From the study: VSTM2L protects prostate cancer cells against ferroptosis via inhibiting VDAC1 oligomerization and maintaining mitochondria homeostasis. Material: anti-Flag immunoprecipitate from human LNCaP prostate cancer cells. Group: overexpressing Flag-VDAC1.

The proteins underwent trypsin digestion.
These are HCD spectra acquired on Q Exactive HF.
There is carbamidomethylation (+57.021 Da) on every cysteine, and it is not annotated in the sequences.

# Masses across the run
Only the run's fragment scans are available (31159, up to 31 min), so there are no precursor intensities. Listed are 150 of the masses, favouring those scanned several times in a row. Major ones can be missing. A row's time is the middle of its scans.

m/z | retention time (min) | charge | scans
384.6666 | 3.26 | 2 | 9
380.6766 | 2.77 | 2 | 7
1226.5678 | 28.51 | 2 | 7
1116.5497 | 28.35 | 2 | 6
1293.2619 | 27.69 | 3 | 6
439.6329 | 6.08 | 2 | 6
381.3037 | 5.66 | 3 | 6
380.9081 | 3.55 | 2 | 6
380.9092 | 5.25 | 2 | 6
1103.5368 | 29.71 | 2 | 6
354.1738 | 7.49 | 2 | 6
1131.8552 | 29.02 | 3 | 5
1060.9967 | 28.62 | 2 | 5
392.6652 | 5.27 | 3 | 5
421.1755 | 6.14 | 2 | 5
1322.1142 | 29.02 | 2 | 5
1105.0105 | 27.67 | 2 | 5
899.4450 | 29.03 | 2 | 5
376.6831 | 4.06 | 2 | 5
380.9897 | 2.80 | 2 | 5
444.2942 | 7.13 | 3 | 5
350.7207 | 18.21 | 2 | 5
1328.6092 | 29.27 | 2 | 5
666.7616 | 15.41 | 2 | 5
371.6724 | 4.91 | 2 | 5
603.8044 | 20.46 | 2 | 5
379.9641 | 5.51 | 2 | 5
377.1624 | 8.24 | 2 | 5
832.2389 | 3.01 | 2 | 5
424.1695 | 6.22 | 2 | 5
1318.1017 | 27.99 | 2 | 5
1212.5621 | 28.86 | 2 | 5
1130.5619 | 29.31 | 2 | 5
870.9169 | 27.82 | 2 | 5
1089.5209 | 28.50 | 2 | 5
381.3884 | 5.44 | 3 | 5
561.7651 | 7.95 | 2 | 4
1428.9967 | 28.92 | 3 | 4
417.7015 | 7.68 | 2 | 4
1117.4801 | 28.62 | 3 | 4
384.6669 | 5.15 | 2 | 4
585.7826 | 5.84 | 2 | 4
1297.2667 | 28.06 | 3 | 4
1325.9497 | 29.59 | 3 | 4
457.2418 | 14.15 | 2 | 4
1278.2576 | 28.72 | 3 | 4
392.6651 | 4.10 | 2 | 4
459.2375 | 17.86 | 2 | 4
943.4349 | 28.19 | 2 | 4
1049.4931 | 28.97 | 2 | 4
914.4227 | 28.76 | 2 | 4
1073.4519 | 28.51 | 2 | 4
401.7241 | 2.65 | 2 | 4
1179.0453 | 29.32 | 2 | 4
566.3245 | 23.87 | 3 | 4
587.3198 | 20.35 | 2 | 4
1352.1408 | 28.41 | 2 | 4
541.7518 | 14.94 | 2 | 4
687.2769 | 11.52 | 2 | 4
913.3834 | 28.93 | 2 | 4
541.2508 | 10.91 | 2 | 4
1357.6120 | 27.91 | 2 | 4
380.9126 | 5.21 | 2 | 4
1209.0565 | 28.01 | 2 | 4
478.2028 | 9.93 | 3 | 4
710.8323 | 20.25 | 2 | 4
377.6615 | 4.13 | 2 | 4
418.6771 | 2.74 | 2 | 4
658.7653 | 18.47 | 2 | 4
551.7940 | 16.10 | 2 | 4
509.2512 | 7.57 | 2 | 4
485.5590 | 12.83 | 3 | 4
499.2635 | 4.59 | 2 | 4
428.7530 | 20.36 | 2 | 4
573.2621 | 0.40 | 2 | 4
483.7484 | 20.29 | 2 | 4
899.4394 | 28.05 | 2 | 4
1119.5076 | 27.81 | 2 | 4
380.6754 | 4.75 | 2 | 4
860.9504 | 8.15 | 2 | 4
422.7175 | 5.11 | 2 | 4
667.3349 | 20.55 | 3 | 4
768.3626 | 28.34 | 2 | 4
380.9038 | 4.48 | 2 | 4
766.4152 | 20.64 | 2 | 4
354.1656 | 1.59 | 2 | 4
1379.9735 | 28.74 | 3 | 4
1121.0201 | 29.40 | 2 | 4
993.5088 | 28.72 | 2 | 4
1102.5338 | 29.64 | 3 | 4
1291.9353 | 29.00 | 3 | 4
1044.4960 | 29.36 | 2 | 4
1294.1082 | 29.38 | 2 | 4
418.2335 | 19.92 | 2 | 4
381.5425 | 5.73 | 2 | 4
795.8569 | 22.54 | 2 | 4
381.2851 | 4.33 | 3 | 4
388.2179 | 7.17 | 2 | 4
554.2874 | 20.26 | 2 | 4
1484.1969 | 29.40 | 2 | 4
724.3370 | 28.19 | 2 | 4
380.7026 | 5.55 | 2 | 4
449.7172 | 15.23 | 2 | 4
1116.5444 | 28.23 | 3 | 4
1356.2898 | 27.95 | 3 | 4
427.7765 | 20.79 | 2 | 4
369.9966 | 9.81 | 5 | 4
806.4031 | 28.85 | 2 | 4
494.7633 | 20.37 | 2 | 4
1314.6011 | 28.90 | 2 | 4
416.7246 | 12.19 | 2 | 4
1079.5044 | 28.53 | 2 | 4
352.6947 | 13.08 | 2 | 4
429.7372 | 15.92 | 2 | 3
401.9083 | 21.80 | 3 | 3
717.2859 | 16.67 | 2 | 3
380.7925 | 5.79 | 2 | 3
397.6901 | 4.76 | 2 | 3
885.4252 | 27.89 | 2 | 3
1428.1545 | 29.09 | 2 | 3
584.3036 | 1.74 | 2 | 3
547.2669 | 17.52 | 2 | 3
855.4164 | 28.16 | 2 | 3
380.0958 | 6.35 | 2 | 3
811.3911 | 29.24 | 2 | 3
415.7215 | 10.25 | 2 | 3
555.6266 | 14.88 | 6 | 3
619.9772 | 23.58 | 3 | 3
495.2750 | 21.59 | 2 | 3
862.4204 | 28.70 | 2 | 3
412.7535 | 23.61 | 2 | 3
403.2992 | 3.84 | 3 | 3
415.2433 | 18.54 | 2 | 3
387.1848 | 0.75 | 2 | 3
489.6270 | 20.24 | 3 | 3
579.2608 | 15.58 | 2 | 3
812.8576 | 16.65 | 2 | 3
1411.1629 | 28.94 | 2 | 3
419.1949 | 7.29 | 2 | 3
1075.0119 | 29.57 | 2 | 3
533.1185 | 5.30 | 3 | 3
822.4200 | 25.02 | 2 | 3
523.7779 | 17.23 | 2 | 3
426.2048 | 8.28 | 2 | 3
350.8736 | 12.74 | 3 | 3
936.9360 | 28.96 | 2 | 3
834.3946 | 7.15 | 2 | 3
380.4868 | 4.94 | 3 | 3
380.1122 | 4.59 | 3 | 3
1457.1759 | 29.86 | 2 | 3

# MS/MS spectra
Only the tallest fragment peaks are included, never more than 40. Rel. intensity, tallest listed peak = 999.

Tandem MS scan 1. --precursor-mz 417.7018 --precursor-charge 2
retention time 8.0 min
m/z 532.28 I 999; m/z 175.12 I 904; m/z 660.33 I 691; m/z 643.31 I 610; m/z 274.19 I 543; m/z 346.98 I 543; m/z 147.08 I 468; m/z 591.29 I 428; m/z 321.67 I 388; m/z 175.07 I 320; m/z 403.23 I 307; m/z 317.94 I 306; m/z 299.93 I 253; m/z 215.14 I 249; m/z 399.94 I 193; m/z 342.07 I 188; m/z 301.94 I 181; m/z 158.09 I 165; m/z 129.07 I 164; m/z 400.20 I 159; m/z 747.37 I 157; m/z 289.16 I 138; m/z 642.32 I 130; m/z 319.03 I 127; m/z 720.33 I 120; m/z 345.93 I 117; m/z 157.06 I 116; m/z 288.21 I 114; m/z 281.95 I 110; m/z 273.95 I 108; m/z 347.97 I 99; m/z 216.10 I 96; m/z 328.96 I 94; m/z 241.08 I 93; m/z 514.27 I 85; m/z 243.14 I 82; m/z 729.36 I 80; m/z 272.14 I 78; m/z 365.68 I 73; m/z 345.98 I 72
Peak annotations: 175.12 is y1 +R, 274.19 is y2 +V, 403.23 is y3 +E, 532.28 is y4 +E, 660.33 is y5 +Q, 747.37 is y6 +S, 175.07 is b2 +SS, 158.09 is y1-NH3, 514.27 is y4-H2O, 642.32 is y5-H2O, 643.31 is y5-NH3, 321.67 is y5-H2O^2+, 729.36 is y6-H2O, 365.68 is y6-NH3^2+, 157.06 is b2-H2O, 147.08 is a2, 216.10 is SQ internal
Peptide call: SSQEEVR
How sure: 0.99

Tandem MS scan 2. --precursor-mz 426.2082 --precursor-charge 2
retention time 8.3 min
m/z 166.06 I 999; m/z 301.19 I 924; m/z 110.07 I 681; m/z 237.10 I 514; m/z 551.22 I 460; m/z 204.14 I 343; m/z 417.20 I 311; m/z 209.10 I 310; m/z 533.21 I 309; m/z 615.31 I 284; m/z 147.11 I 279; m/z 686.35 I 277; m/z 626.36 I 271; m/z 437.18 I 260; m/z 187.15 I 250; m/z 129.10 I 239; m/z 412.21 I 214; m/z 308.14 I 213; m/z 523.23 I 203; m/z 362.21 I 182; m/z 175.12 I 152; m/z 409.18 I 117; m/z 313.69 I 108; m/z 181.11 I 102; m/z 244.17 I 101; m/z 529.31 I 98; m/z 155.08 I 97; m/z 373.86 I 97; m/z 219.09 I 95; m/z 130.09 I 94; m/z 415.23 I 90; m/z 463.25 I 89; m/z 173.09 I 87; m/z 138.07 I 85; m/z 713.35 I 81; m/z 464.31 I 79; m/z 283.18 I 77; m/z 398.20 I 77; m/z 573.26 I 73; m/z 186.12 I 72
Peak annotations: 147.11 is y1 +K, 204.14 is y2 +G, 301.19 is y3 +P, 415.23 is y4 +N, 615.31 is y6 +AE, 686.35 is y7 +A, 166.06 is b1 +[+27.9949]-H, 237.10 is b2 +A, 308.14 is b3 +A, 437.18 is b4 +E, 219.09 is b4^2+, 551.22 is b5 +N, 129.10 is y1-H2O, 130.09 is y1-NH3, 186.12 is y2-H2O, 283.18 is y3-H2O, 398.20 is y4-NH3, 533.21 is b5-H2O, 138.07 is a1, 209.10 is a2, 409.18 is a4, 523.23 is a5, 417.20 is prec-H2O^2+, 155.08 is PG internal, 110.07 is immonium H
Peptide call: [+27.9949]-HAAENPGK
How sure: 0.90

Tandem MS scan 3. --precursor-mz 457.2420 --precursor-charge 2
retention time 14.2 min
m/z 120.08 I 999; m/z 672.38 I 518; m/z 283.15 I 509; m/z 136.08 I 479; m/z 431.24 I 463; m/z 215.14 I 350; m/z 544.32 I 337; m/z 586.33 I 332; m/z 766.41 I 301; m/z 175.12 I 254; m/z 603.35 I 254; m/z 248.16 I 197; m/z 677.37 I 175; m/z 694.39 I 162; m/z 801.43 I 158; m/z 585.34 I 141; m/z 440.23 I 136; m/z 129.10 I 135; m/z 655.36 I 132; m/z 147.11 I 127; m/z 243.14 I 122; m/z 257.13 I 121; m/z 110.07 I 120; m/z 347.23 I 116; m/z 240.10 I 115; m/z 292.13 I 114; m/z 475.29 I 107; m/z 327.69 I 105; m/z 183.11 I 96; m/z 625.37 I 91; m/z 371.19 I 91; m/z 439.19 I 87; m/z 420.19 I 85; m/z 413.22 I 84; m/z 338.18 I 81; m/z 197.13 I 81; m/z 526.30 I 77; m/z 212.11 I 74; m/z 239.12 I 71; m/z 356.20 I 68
Peak annotations: 147.11 is y1 +K, 248.16 is y2 +T, 347.23 is y3 +V, 475.29 is y4 +Q, 603.35 is y5 +Q, 766.41 is y6 +Y, 129.10 is y1-H2O, 585.34 is y5-H2O, 586.33 is y5-NH3, 283.15 is a2, 257.13 is QQ internal, 292.13 is YQ internal, 356.20 is QQV internal, 420.19 is YQQ internal, 120.08 is immonium F, 136.08 is immonium Y
Peptide call: FYQQVTK
How sure: 0.99

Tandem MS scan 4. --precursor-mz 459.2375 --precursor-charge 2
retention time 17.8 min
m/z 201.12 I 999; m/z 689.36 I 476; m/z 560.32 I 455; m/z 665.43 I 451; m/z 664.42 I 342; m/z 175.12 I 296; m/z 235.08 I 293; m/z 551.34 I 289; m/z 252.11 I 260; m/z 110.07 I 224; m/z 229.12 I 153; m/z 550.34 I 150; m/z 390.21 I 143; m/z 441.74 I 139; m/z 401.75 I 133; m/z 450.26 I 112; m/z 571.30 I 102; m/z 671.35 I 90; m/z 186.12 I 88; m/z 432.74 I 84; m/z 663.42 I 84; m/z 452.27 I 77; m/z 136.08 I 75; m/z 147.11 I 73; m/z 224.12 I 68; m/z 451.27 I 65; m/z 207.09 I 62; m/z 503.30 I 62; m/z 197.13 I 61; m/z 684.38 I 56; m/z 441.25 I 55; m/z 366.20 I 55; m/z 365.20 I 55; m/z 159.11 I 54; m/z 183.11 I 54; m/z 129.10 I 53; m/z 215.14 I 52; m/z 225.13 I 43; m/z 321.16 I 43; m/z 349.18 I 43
Peak annotations: 175.12 is y1 +R, 390.21 is y3 +SQ, 503.30 is y4 +L, 560.32 is y5 +G, 689.36 is y6 +E, 229.12 is b2 +DL, 671.35 is y6-H2O, 201.12 is a2
Peptide call: DLEGLSQR
How sure: 0.99

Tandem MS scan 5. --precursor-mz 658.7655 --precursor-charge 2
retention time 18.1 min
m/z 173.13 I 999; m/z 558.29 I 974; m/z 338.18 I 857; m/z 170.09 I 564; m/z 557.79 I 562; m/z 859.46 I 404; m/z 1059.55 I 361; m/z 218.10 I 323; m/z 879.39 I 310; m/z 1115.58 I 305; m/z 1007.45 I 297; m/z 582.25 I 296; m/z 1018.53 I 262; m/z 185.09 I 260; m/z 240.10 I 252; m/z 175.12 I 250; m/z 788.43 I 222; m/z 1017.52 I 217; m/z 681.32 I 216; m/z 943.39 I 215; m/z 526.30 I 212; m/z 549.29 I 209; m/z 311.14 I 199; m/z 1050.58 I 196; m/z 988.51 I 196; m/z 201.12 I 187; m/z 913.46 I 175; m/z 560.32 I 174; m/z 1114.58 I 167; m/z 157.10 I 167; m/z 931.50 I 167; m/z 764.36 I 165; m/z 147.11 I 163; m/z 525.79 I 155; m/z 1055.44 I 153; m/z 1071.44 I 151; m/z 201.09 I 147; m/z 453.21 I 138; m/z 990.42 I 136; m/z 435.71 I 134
Peak annotations: 175.12 is y1 +R, 338.18 is y2 +Y, 453.21 is y3 +D, 582.25 is y4 +E, 681.32 is y5 +V, 943.39 is y7 +DM[+15.9949], 1071.44 is y8 +Q, 764.36 is y6-CH4SO, 879.39 is y7-CH4SO, 1007.45 is y8-CH4SO, 218.10 is a2
Peptide call: NMQDM[+15.9949]VEDYR
How sure: 0.99

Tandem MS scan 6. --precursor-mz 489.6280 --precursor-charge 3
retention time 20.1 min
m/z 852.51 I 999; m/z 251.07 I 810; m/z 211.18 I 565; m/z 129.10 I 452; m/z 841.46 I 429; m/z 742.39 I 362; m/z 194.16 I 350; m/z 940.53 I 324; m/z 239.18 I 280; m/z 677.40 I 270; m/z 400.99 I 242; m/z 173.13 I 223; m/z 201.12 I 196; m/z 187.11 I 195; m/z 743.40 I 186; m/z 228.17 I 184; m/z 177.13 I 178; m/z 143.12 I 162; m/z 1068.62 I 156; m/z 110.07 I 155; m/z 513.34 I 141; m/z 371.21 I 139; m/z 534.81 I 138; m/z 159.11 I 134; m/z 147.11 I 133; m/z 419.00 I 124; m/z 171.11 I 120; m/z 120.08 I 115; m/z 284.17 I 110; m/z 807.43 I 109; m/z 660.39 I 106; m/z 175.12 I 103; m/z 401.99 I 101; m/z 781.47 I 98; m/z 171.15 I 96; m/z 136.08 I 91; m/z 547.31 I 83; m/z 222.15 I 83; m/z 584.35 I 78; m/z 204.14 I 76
Peak annotations: 147.11 is y1 +K, 284.17 is y2 +H, 371.21 is y3 +S, 742.39 is y7, 841.46 is y8 +V, 940.53 is y9 +V, 1068.62 is y10 +K, 534.81 is y10^2+, 584.35 is y11^2+ +V, 677.40 is y13^2+ +SV, 201.12 is b2 +IS, 129.10 is y1-H2O, 173.13 is a2, 159.11 is SV-CO internal, 187.11 is SV internal, 228.17 is VK internal, 110.07 is immonium H
Peptide call: ISVVKVVGSNISHK
How sure: 0.99

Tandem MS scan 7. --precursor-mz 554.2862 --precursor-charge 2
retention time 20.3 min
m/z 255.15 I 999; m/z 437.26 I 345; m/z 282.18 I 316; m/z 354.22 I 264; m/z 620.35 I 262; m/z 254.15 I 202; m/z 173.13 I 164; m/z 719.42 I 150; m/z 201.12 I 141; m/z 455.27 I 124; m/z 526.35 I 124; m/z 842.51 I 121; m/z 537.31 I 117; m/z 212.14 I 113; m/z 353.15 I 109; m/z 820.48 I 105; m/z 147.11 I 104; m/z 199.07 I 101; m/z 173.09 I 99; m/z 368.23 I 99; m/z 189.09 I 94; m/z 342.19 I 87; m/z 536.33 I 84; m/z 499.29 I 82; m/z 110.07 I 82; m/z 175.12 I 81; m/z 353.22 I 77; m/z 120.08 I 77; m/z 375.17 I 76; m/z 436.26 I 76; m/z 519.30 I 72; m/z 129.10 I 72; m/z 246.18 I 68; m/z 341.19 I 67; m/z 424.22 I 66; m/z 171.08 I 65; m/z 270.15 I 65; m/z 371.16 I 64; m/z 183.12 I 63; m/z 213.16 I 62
Peak annotations: 147.11 is y1 +K, 246.18 is y2 +V, 519.30 is y4 +CL, 620.35 is y5 +T, 719.42 is y6 +V, 820.48 is y7 +T, 129.10 is y1-H2O, 199.07 is b2-H2O, 371.16 is b4-H2O, 189.09 is a2
Peptide call: ESATVTCLVK
How sure: 0.99

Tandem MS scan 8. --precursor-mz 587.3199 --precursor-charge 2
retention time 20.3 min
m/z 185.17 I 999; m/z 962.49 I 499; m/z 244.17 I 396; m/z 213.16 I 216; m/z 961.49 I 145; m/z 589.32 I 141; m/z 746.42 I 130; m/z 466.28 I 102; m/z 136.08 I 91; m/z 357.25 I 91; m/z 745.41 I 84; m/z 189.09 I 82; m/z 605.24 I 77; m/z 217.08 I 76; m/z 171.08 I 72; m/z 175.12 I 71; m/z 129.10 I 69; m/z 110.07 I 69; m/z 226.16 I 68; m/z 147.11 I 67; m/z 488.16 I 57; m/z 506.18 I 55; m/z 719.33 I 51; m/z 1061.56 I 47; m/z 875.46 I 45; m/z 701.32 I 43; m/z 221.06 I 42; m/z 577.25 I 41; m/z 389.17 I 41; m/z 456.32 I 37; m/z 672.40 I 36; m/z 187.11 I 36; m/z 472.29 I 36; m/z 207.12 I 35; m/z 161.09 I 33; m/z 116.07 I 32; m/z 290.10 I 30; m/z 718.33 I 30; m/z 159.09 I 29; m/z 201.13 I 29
Peak annotations: 147.11 is y1 +K, 244.17 is y2 +P, 357.25 is y3 +L, 456.32 is y4 +V, 745.41 is y7 +SSD, 961.49 is y9 +SE, 213.16 is b2 +LV, 718.33 is b7, 129.10 is y1-H2O, 226.16 is y2-H2O, 185.17 is a2, 187.11 is VS internal, 189.09 is SE-CO internal, 217.08 is SE internal, 290.10 is SSD internal, 389.17 is SSDV internal
Peptide call: LVSESSDVLPK
How sure: 0.99

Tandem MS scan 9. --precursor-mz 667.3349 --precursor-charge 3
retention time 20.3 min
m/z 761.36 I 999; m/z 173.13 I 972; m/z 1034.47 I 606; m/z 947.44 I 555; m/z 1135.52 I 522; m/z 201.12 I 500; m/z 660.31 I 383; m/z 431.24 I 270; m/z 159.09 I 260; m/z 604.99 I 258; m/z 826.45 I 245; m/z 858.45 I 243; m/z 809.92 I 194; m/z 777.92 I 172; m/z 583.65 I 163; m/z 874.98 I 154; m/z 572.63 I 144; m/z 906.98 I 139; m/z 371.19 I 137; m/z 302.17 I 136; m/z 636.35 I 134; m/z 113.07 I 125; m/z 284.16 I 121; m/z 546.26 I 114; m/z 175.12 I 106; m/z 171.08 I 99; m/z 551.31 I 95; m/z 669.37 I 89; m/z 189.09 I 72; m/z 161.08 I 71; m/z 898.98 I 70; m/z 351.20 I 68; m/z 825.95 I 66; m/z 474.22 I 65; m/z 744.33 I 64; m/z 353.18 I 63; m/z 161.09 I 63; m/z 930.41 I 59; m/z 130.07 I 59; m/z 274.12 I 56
Peak annotations: nothing assigned
Peptide call: unassigned

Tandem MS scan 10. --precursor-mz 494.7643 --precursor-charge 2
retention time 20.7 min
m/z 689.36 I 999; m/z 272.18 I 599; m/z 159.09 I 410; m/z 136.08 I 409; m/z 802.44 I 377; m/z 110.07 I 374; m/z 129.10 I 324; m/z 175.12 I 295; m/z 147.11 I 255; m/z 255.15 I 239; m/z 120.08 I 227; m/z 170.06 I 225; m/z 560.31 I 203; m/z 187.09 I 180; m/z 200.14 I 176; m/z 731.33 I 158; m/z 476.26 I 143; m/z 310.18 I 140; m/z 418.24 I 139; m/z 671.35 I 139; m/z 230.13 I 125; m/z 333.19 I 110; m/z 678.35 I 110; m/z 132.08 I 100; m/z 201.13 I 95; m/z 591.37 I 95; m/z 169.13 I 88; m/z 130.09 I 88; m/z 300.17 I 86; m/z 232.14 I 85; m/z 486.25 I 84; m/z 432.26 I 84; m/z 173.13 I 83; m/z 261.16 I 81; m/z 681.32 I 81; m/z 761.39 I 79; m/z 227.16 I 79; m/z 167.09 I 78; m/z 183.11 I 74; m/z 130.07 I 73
Peak annotations: 175.12 is y1 +R, 232.14 is y2 +G, 333.19 is y3 +T, 560.31 is y5 +QV, 689.36 is y6 +E, 802.44 is y7 +I, 300.17 is b2 +WI, 671.35 is y6-H2O, 272.18 is a2, 486.25 is prec-NH3^2+, 159.09 is immonium W
Peptide call: WIEQVTGR
How sure: 0.99

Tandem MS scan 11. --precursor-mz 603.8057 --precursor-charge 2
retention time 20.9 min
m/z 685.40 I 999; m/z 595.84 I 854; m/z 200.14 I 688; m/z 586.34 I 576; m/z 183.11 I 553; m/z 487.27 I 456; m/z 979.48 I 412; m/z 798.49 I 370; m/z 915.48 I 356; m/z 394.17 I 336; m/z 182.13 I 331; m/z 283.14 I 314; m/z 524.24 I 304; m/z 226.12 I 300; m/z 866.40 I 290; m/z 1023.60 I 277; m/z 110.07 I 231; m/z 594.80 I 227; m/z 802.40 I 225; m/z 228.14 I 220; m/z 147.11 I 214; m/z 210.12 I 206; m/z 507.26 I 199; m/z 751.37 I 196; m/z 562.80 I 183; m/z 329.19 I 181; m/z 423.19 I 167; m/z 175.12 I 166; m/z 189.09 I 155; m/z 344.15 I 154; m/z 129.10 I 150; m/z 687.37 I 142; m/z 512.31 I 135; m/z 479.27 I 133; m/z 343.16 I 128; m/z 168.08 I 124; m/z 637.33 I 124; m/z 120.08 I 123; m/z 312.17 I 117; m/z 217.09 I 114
Peak annotations: 147.11 is y1 +K, 423.19 is y3 +M[+15.9949]E, 524.24 is y4 +T, 637.33 is y5 +L, 751.37 is y6 +N, 866.40 is y7 +D, 979.48 is y8 +L, 228.14 is b2 +QV, 129.10 is y1-H2O, 687.37 is y6-CH4SO, 802.40 is y7-CH4SO, 915.48 is y8-CH4SO, 210.12 is b2-H2O, 200.14 is a2, 594.80 is prec-H2O^2+, 343.16 is LDN internal
Peptide call: QVLDNLTM[+15.9949]EK
How sure: 0.99

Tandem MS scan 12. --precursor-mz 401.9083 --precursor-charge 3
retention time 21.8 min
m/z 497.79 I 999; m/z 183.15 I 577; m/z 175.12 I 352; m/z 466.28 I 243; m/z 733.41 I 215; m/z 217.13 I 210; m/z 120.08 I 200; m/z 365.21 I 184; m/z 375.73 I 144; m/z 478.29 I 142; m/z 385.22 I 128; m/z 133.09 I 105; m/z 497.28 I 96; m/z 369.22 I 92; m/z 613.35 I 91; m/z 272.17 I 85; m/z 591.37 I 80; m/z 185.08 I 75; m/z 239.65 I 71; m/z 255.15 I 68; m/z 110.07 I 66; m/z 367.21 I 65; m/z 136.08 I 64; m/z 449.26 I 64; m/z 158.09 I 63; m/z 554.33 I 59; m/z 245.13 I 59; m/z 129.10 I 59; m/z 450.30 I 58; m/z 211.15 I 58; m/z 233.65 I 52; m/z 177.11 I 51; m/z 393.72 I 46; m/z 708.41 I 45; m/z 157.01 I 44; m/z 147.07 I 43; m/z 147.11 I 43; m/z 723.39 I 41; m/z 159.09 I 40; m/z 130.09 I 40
Peak annotations: 175.12 is y1 +R, 272.17 is y2 +P, 369.22 is y3 +P, 466.28 is y4 +P, 233.65 is y4^2+, 613.35 is y5 +F, 365.21 is b3 +RAH, 478.29 is b4 +L, 239.65 is b4^2+, 591.37 is b5 +L, 158.09 is y1-NH3, 255.15 is y2-NH3, 449.26 is y4-NH3, 450.30 is a4, 110.07 is immonium H, 120.08 is immonium F
Peptide call: RAHLLFPPPR
How sure: 0.99

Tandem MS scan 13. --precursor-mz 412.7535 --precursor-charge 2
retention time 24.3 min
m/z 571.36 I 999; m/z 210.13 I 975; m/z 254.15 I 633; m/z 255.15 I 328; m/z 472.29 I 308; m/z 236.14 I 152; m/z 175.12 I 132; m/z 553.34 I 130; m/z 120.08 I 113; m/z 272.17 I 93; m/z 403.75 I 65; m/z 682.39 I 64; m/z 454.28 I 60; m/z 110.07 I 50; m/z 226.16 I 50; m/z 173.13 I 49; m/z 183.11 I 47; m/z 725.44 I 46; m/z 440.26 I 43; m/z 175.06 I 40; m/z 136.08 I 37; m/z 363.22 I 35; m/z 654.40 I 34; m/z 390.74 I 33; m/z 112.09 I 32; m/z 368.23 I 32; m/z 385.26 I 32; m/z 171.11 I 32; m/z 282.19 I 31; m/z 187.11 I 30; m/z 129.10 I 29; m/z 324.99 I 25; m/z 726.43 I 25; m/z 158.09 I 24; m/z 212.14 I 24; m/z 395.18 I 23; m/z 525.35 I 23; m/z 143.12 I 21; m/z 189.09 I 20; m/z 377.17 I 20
Peak annotations: 175.12 is y1 +R, 272.17 is y2 +P, 385.26 is y3 +L, 472.29 is y4 +S, 571.36 is y5 +V, 654.40 is y6 +T[-18.0106], 725.44 is y7 +A, 363.22 is y7^2+, 171.11 is b2 +VA, 254.15 is b3 +T[-18.0106], 440.26 is b5 +VS, 553.34 is b6 +L, 158.09 is y1-NH3, 255.15 is y2-NH3, 368.23 is y3-NH3, 454.28 is y4-H2O, 236.14 is b3-H2O, 143.12 is a2, 226.16 is a3, 525.35 is a6, 403.75 is prec-H2O^2+, 183.11 is T[-18.0106]V internal, 187.11 is VS internal, 112.09 is immonium R-NH3
Peptide call: VAT[-18.0106]VSLPR
How sure: 0.90

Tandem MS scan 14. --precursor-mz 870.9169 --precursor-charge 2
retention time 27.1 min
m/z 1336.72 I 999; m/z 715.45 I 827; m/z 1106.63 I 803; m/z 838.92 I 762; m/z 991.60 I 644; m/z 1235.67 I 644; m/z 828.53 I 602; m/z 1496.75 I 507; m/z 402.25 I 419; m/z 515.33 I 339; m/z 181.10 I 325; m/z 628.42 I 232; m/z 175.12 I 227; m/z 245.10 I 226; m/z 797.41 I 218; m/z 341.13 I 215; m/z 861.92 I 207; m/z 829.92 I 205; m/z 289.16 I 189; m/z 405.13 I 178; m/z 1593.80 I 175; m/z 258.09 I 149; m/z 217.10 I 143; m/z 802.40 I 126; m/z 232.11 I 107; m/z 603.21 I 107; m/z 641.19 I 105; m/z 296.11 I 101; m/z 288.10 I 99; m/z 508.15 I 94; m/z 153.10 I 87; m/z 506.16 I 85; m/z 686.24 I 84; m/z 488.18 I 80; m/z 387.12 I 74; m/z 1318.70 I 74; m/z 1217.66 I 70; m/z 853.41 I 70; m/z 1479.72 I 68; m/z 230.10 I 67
Peak annotations: 175.12 is y1 +R, 289.16 is y2 +N, 402.25 is y3 +L, 515.33 is y4 +I, 628.42 is y5 +L, 715.45 is y6 +S, 828.53 is y7 +L, 991.60 is y8 +Y, 1106.63 is y9 +D, 1235.67 is y10 +E, 1336.72 is y11 +T, 1496.75 is y12 +C, 1593.80 is y13 +P, 797.41 is y13^2+, 245.10 is b2 +M[+15.9949]P, 405.13 is b3 +C, 1217.66 is y10-H2O, 1318.70 is y11-H2O, 1479.72 is y12-NH3, 181.10 is b2-CH4SO, 341.13 is b3-CH4SO, 387.12 is b3-H2O, 217.10 is a2, 838.92 is prec-CH4SO^2+, 861.92 is prec-H2O^2+, 230.10 is PC-CO internal, 258.09 is PC internal, 603.21 is PCTED internal
Peptide call: M[+15.9949]PCTEDYLSLILNR
How sure: 0.99

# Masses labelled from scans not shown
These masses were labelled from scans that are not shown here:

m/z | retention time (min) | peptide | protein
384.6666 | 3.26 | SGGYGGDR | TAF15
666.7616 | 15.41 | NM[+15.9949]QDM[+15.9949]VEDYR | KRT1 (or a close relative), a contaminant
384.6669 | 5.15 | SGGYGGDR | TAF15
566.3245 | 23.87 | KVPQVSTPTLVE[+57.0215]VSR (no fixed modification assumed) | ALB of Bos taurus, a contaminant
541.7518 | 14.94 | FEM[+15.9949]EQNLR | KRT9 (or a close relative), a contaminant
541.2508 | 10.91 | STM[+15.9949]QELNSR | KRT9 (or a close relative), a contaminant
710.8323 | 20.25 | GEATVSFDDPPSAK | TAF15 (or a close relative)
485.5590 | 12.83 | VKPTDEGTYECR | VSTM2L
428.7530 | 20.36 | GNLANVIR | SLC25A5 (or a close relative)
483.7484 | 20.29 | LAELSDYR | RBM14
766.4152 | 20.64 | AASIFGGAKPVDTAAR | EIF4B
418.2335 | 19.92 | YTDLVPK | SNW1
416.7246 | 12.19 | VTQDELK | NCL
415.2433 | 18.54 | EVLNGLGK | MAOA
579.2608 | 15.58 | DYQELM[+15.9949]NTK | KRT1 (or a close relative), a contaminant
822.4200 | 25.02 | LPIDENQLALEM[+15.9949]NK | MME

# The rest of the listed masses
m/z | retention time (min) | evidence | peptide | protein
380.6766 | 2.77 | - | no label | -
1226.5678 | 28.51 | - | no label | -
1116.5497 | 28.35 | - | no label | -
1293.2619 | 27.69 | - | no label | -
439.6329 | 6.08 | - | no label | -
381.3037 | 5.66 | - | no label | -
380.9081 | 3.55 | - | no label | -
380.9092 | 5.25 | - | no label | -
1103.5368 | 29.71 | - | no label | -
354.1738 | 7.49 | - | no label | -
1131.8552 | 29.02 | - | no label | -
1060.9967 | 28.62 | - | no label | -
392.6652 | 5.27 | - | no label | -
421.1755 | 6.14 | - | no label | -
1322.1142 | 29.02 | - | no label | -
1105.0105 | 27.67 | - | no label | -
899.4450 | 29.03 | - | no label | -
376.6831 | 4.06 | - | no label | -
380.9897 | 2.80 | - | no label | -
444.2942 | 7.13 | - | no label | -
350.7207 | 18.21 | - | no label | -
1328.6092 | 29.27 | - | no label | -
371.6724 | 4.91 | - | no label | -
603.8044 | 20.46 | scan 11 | QVLDNLTM[+15.9949]EK | KRT9 (or a close relative), a contaminant
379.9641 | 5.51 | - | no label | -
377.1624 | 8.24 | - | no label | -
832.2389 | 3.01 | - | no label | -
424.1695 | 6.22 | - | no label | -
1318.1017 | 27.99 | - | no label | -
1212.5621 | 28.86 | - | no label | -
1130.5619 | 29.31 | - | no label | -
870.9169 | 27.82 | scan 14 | M[+15.9949]PCTEDYLSLILNR | ALB of Bos taurus, a contaminant
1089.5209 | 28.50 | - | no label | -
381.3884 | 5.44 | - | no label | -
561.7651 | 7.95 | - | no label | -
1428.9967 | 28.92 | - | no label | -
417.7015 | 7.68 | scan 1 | SSQEEVR | HNRNPF
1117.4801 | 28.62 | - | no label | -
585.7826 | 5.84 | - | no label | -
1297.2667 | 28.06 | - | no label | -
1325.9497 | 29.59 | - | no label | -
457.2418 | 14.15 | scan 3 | FYQQVTK | SEC16A
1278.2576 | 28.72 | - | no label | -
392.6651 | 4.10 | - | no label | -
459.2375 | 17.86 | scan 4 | DLEGLSQR | MYH9
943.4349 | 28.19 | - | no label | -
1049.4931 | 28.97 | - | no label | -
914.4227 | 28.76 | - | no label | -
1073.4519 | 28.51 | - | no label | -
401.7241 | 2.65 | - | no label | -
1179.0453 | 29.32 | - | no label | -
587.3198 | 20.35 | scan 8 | LVSESSDVLPK | KRT8 (or a close relative)
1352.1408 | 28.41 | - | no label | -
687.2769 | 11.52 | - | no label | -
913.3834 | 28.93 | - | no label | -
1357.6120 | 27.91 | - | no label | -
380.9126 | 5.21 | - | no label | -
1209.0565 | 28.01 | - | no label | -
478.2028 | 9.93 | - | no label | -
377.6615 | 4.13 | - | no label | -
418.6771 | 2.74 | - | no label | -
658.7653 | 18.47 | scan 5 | NMQDM[+15.9949]VEDYR | KRT1 (or a close relative), a contaminant
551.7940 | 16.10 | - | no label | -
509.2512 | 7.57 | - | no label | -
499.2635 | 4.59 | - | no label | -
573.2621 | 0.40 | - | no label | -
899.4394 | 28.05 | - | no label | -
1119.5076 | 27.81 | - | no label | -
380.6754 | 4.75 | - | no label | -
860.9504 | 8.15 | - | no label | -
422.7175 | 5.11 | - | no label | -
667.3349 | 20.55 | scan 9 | no label | -
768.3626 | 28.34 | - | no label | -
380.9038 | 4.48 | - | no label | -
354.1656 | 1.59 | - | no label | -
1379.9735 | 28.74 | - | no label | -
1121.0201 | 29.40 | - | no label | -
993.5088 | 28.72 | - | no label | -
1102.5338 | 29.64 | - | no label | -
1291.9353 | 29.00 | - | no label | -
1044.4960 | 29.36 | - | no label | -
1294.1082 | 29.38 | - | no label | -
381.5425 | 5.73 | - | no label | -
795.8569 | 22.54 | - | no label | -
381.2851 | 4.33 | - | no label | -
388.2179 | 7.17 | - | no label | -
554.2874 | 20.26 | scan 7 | ESATVTCLVK | -
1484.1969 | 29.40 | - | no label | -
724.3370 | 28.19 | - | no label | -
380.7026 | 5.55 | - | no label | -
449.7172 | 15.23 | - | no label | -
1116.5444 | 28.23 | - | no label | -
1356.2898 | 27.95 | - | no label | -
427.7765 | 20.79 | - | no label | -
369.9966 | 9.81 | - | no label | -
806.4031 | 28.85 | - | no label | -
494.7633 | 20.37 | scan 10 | WIEQVTGR | LIMCH1
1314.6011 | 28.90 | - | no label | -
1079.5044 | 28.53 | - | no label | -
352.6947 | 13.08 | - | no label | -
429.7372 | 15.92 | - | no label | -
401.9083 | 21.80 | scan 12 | RAHLLFPPPR | FAM83H
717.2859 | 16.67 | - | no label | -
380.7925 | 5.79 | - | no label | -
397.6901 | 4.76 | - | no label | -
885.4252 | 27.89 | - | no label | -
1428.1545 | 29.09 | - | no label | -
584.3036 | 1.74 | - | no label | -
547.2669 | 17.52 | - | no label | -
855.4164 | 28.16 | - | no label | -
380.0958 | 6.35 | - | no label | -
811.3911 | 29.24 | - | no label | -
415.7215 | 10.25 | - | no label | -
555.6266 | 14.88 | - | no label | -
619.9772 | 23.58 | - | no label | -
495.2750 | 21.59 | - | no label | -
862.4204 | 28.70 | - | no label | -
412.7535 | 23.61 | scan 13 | VAT[-18.0106]VSLPR | Trypsin (P00761) of Sus scrofa, a contaminant
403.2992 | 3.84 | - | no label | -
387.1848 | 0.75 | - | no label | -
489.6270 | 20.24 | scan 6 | ISVVKVVGSNISHK | VSTM2L
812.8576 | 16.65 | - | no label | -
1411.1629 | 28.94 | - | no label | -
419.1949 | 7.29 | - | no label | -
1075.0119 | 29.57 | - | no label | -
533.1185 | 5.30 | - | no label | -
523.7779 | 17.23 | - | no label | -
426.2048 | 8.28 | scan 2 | [+27.9949]-HAAENPGK | HNRNPU
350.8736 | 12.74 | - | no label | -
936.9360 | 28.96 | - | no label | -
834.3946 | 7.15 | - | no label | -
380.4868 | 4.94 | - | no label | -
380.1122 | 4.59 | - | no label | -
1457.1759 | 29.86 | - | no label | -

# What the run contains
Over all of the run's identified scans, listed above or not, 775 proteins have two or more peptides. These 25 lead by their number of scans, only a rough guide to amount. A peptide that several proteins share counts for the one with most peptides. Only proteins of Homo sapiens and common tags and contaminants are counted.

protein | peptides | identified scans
Keratin, type II cytoskeletal 1 (KRT1, P04264), a common contaminant | 58 | 142
Myosin-9 (MYH9, P35579) | 96 | 110
Albumin (ALB, P02769, Bos taurus), a common contaminant | 65 | 109
Keratin, type I cytoskeletal 9 (KRT9, P35527), a common contaminant | 45 | 95
Plectin (PLEC, Q15149) | 90 | 92
Desmoplakin (DSP, P15924) | 87 | 91
Protein transport protein Sec16A (SEC16A, O15027) | 63 | 75
V-set and transmembrane domain-containing protein 2-like protein (VSTM2L, Q96N03) | 33 | 70
Keratin, type I cytoskeletal 10 (KRT10, P13645), a common contaminant | 42 | 62
TATA-binding protein-associated factor 2N (TAF15, Q92804) | 23 | 57
ATP-dependent RNA helicase DDX3X (DDX3X, O00571) | 38 | 55
Keratin, type II cytoskeletal 2 epidermal (KRT2, P35908), a common contaminant | 38 | 55
Heterogeneous nuclear ribonucleoprotein M (HNRNPM, P52272) | 37 | 54
Heterogeneous nuclear ribonucleoprotein U (HNRNPU, Q00839) | 41 | 50
Unconventional myosin-VI (MYO6, Q9UM54) | 44 | 49
Polyadenylate-binding protein 1 (PABPC1, P11940) | 31 | 47
Endoplasmic reticulum chaperone BiP (HSPA5, P11021) | 36 | 46
Myosin-10 (MYH10, P35580) | 44 | 45
RNA-binding protein 14 (RBM14, Q96PK6) | 35 | 45
Keratin, type II cytoskeletal 8 (KRT8, P05787) | 27 | 44
Interleukin enhancer-binding factor 3 (ILF3, Q12906) | 36 | 43
Amine oxidase [flavin-containing] A (MAOA, P21397) | 26 | 43
Heat shock cognate 71 kDa protein (HSPA8, P11142) | 28 | 42
LIM and calponin homology domains-containing protein 1 (LIMCH1, Q9UPQ0) | 32 | 38
Hexokinase-2 (HK2, P52789) | 30 | 37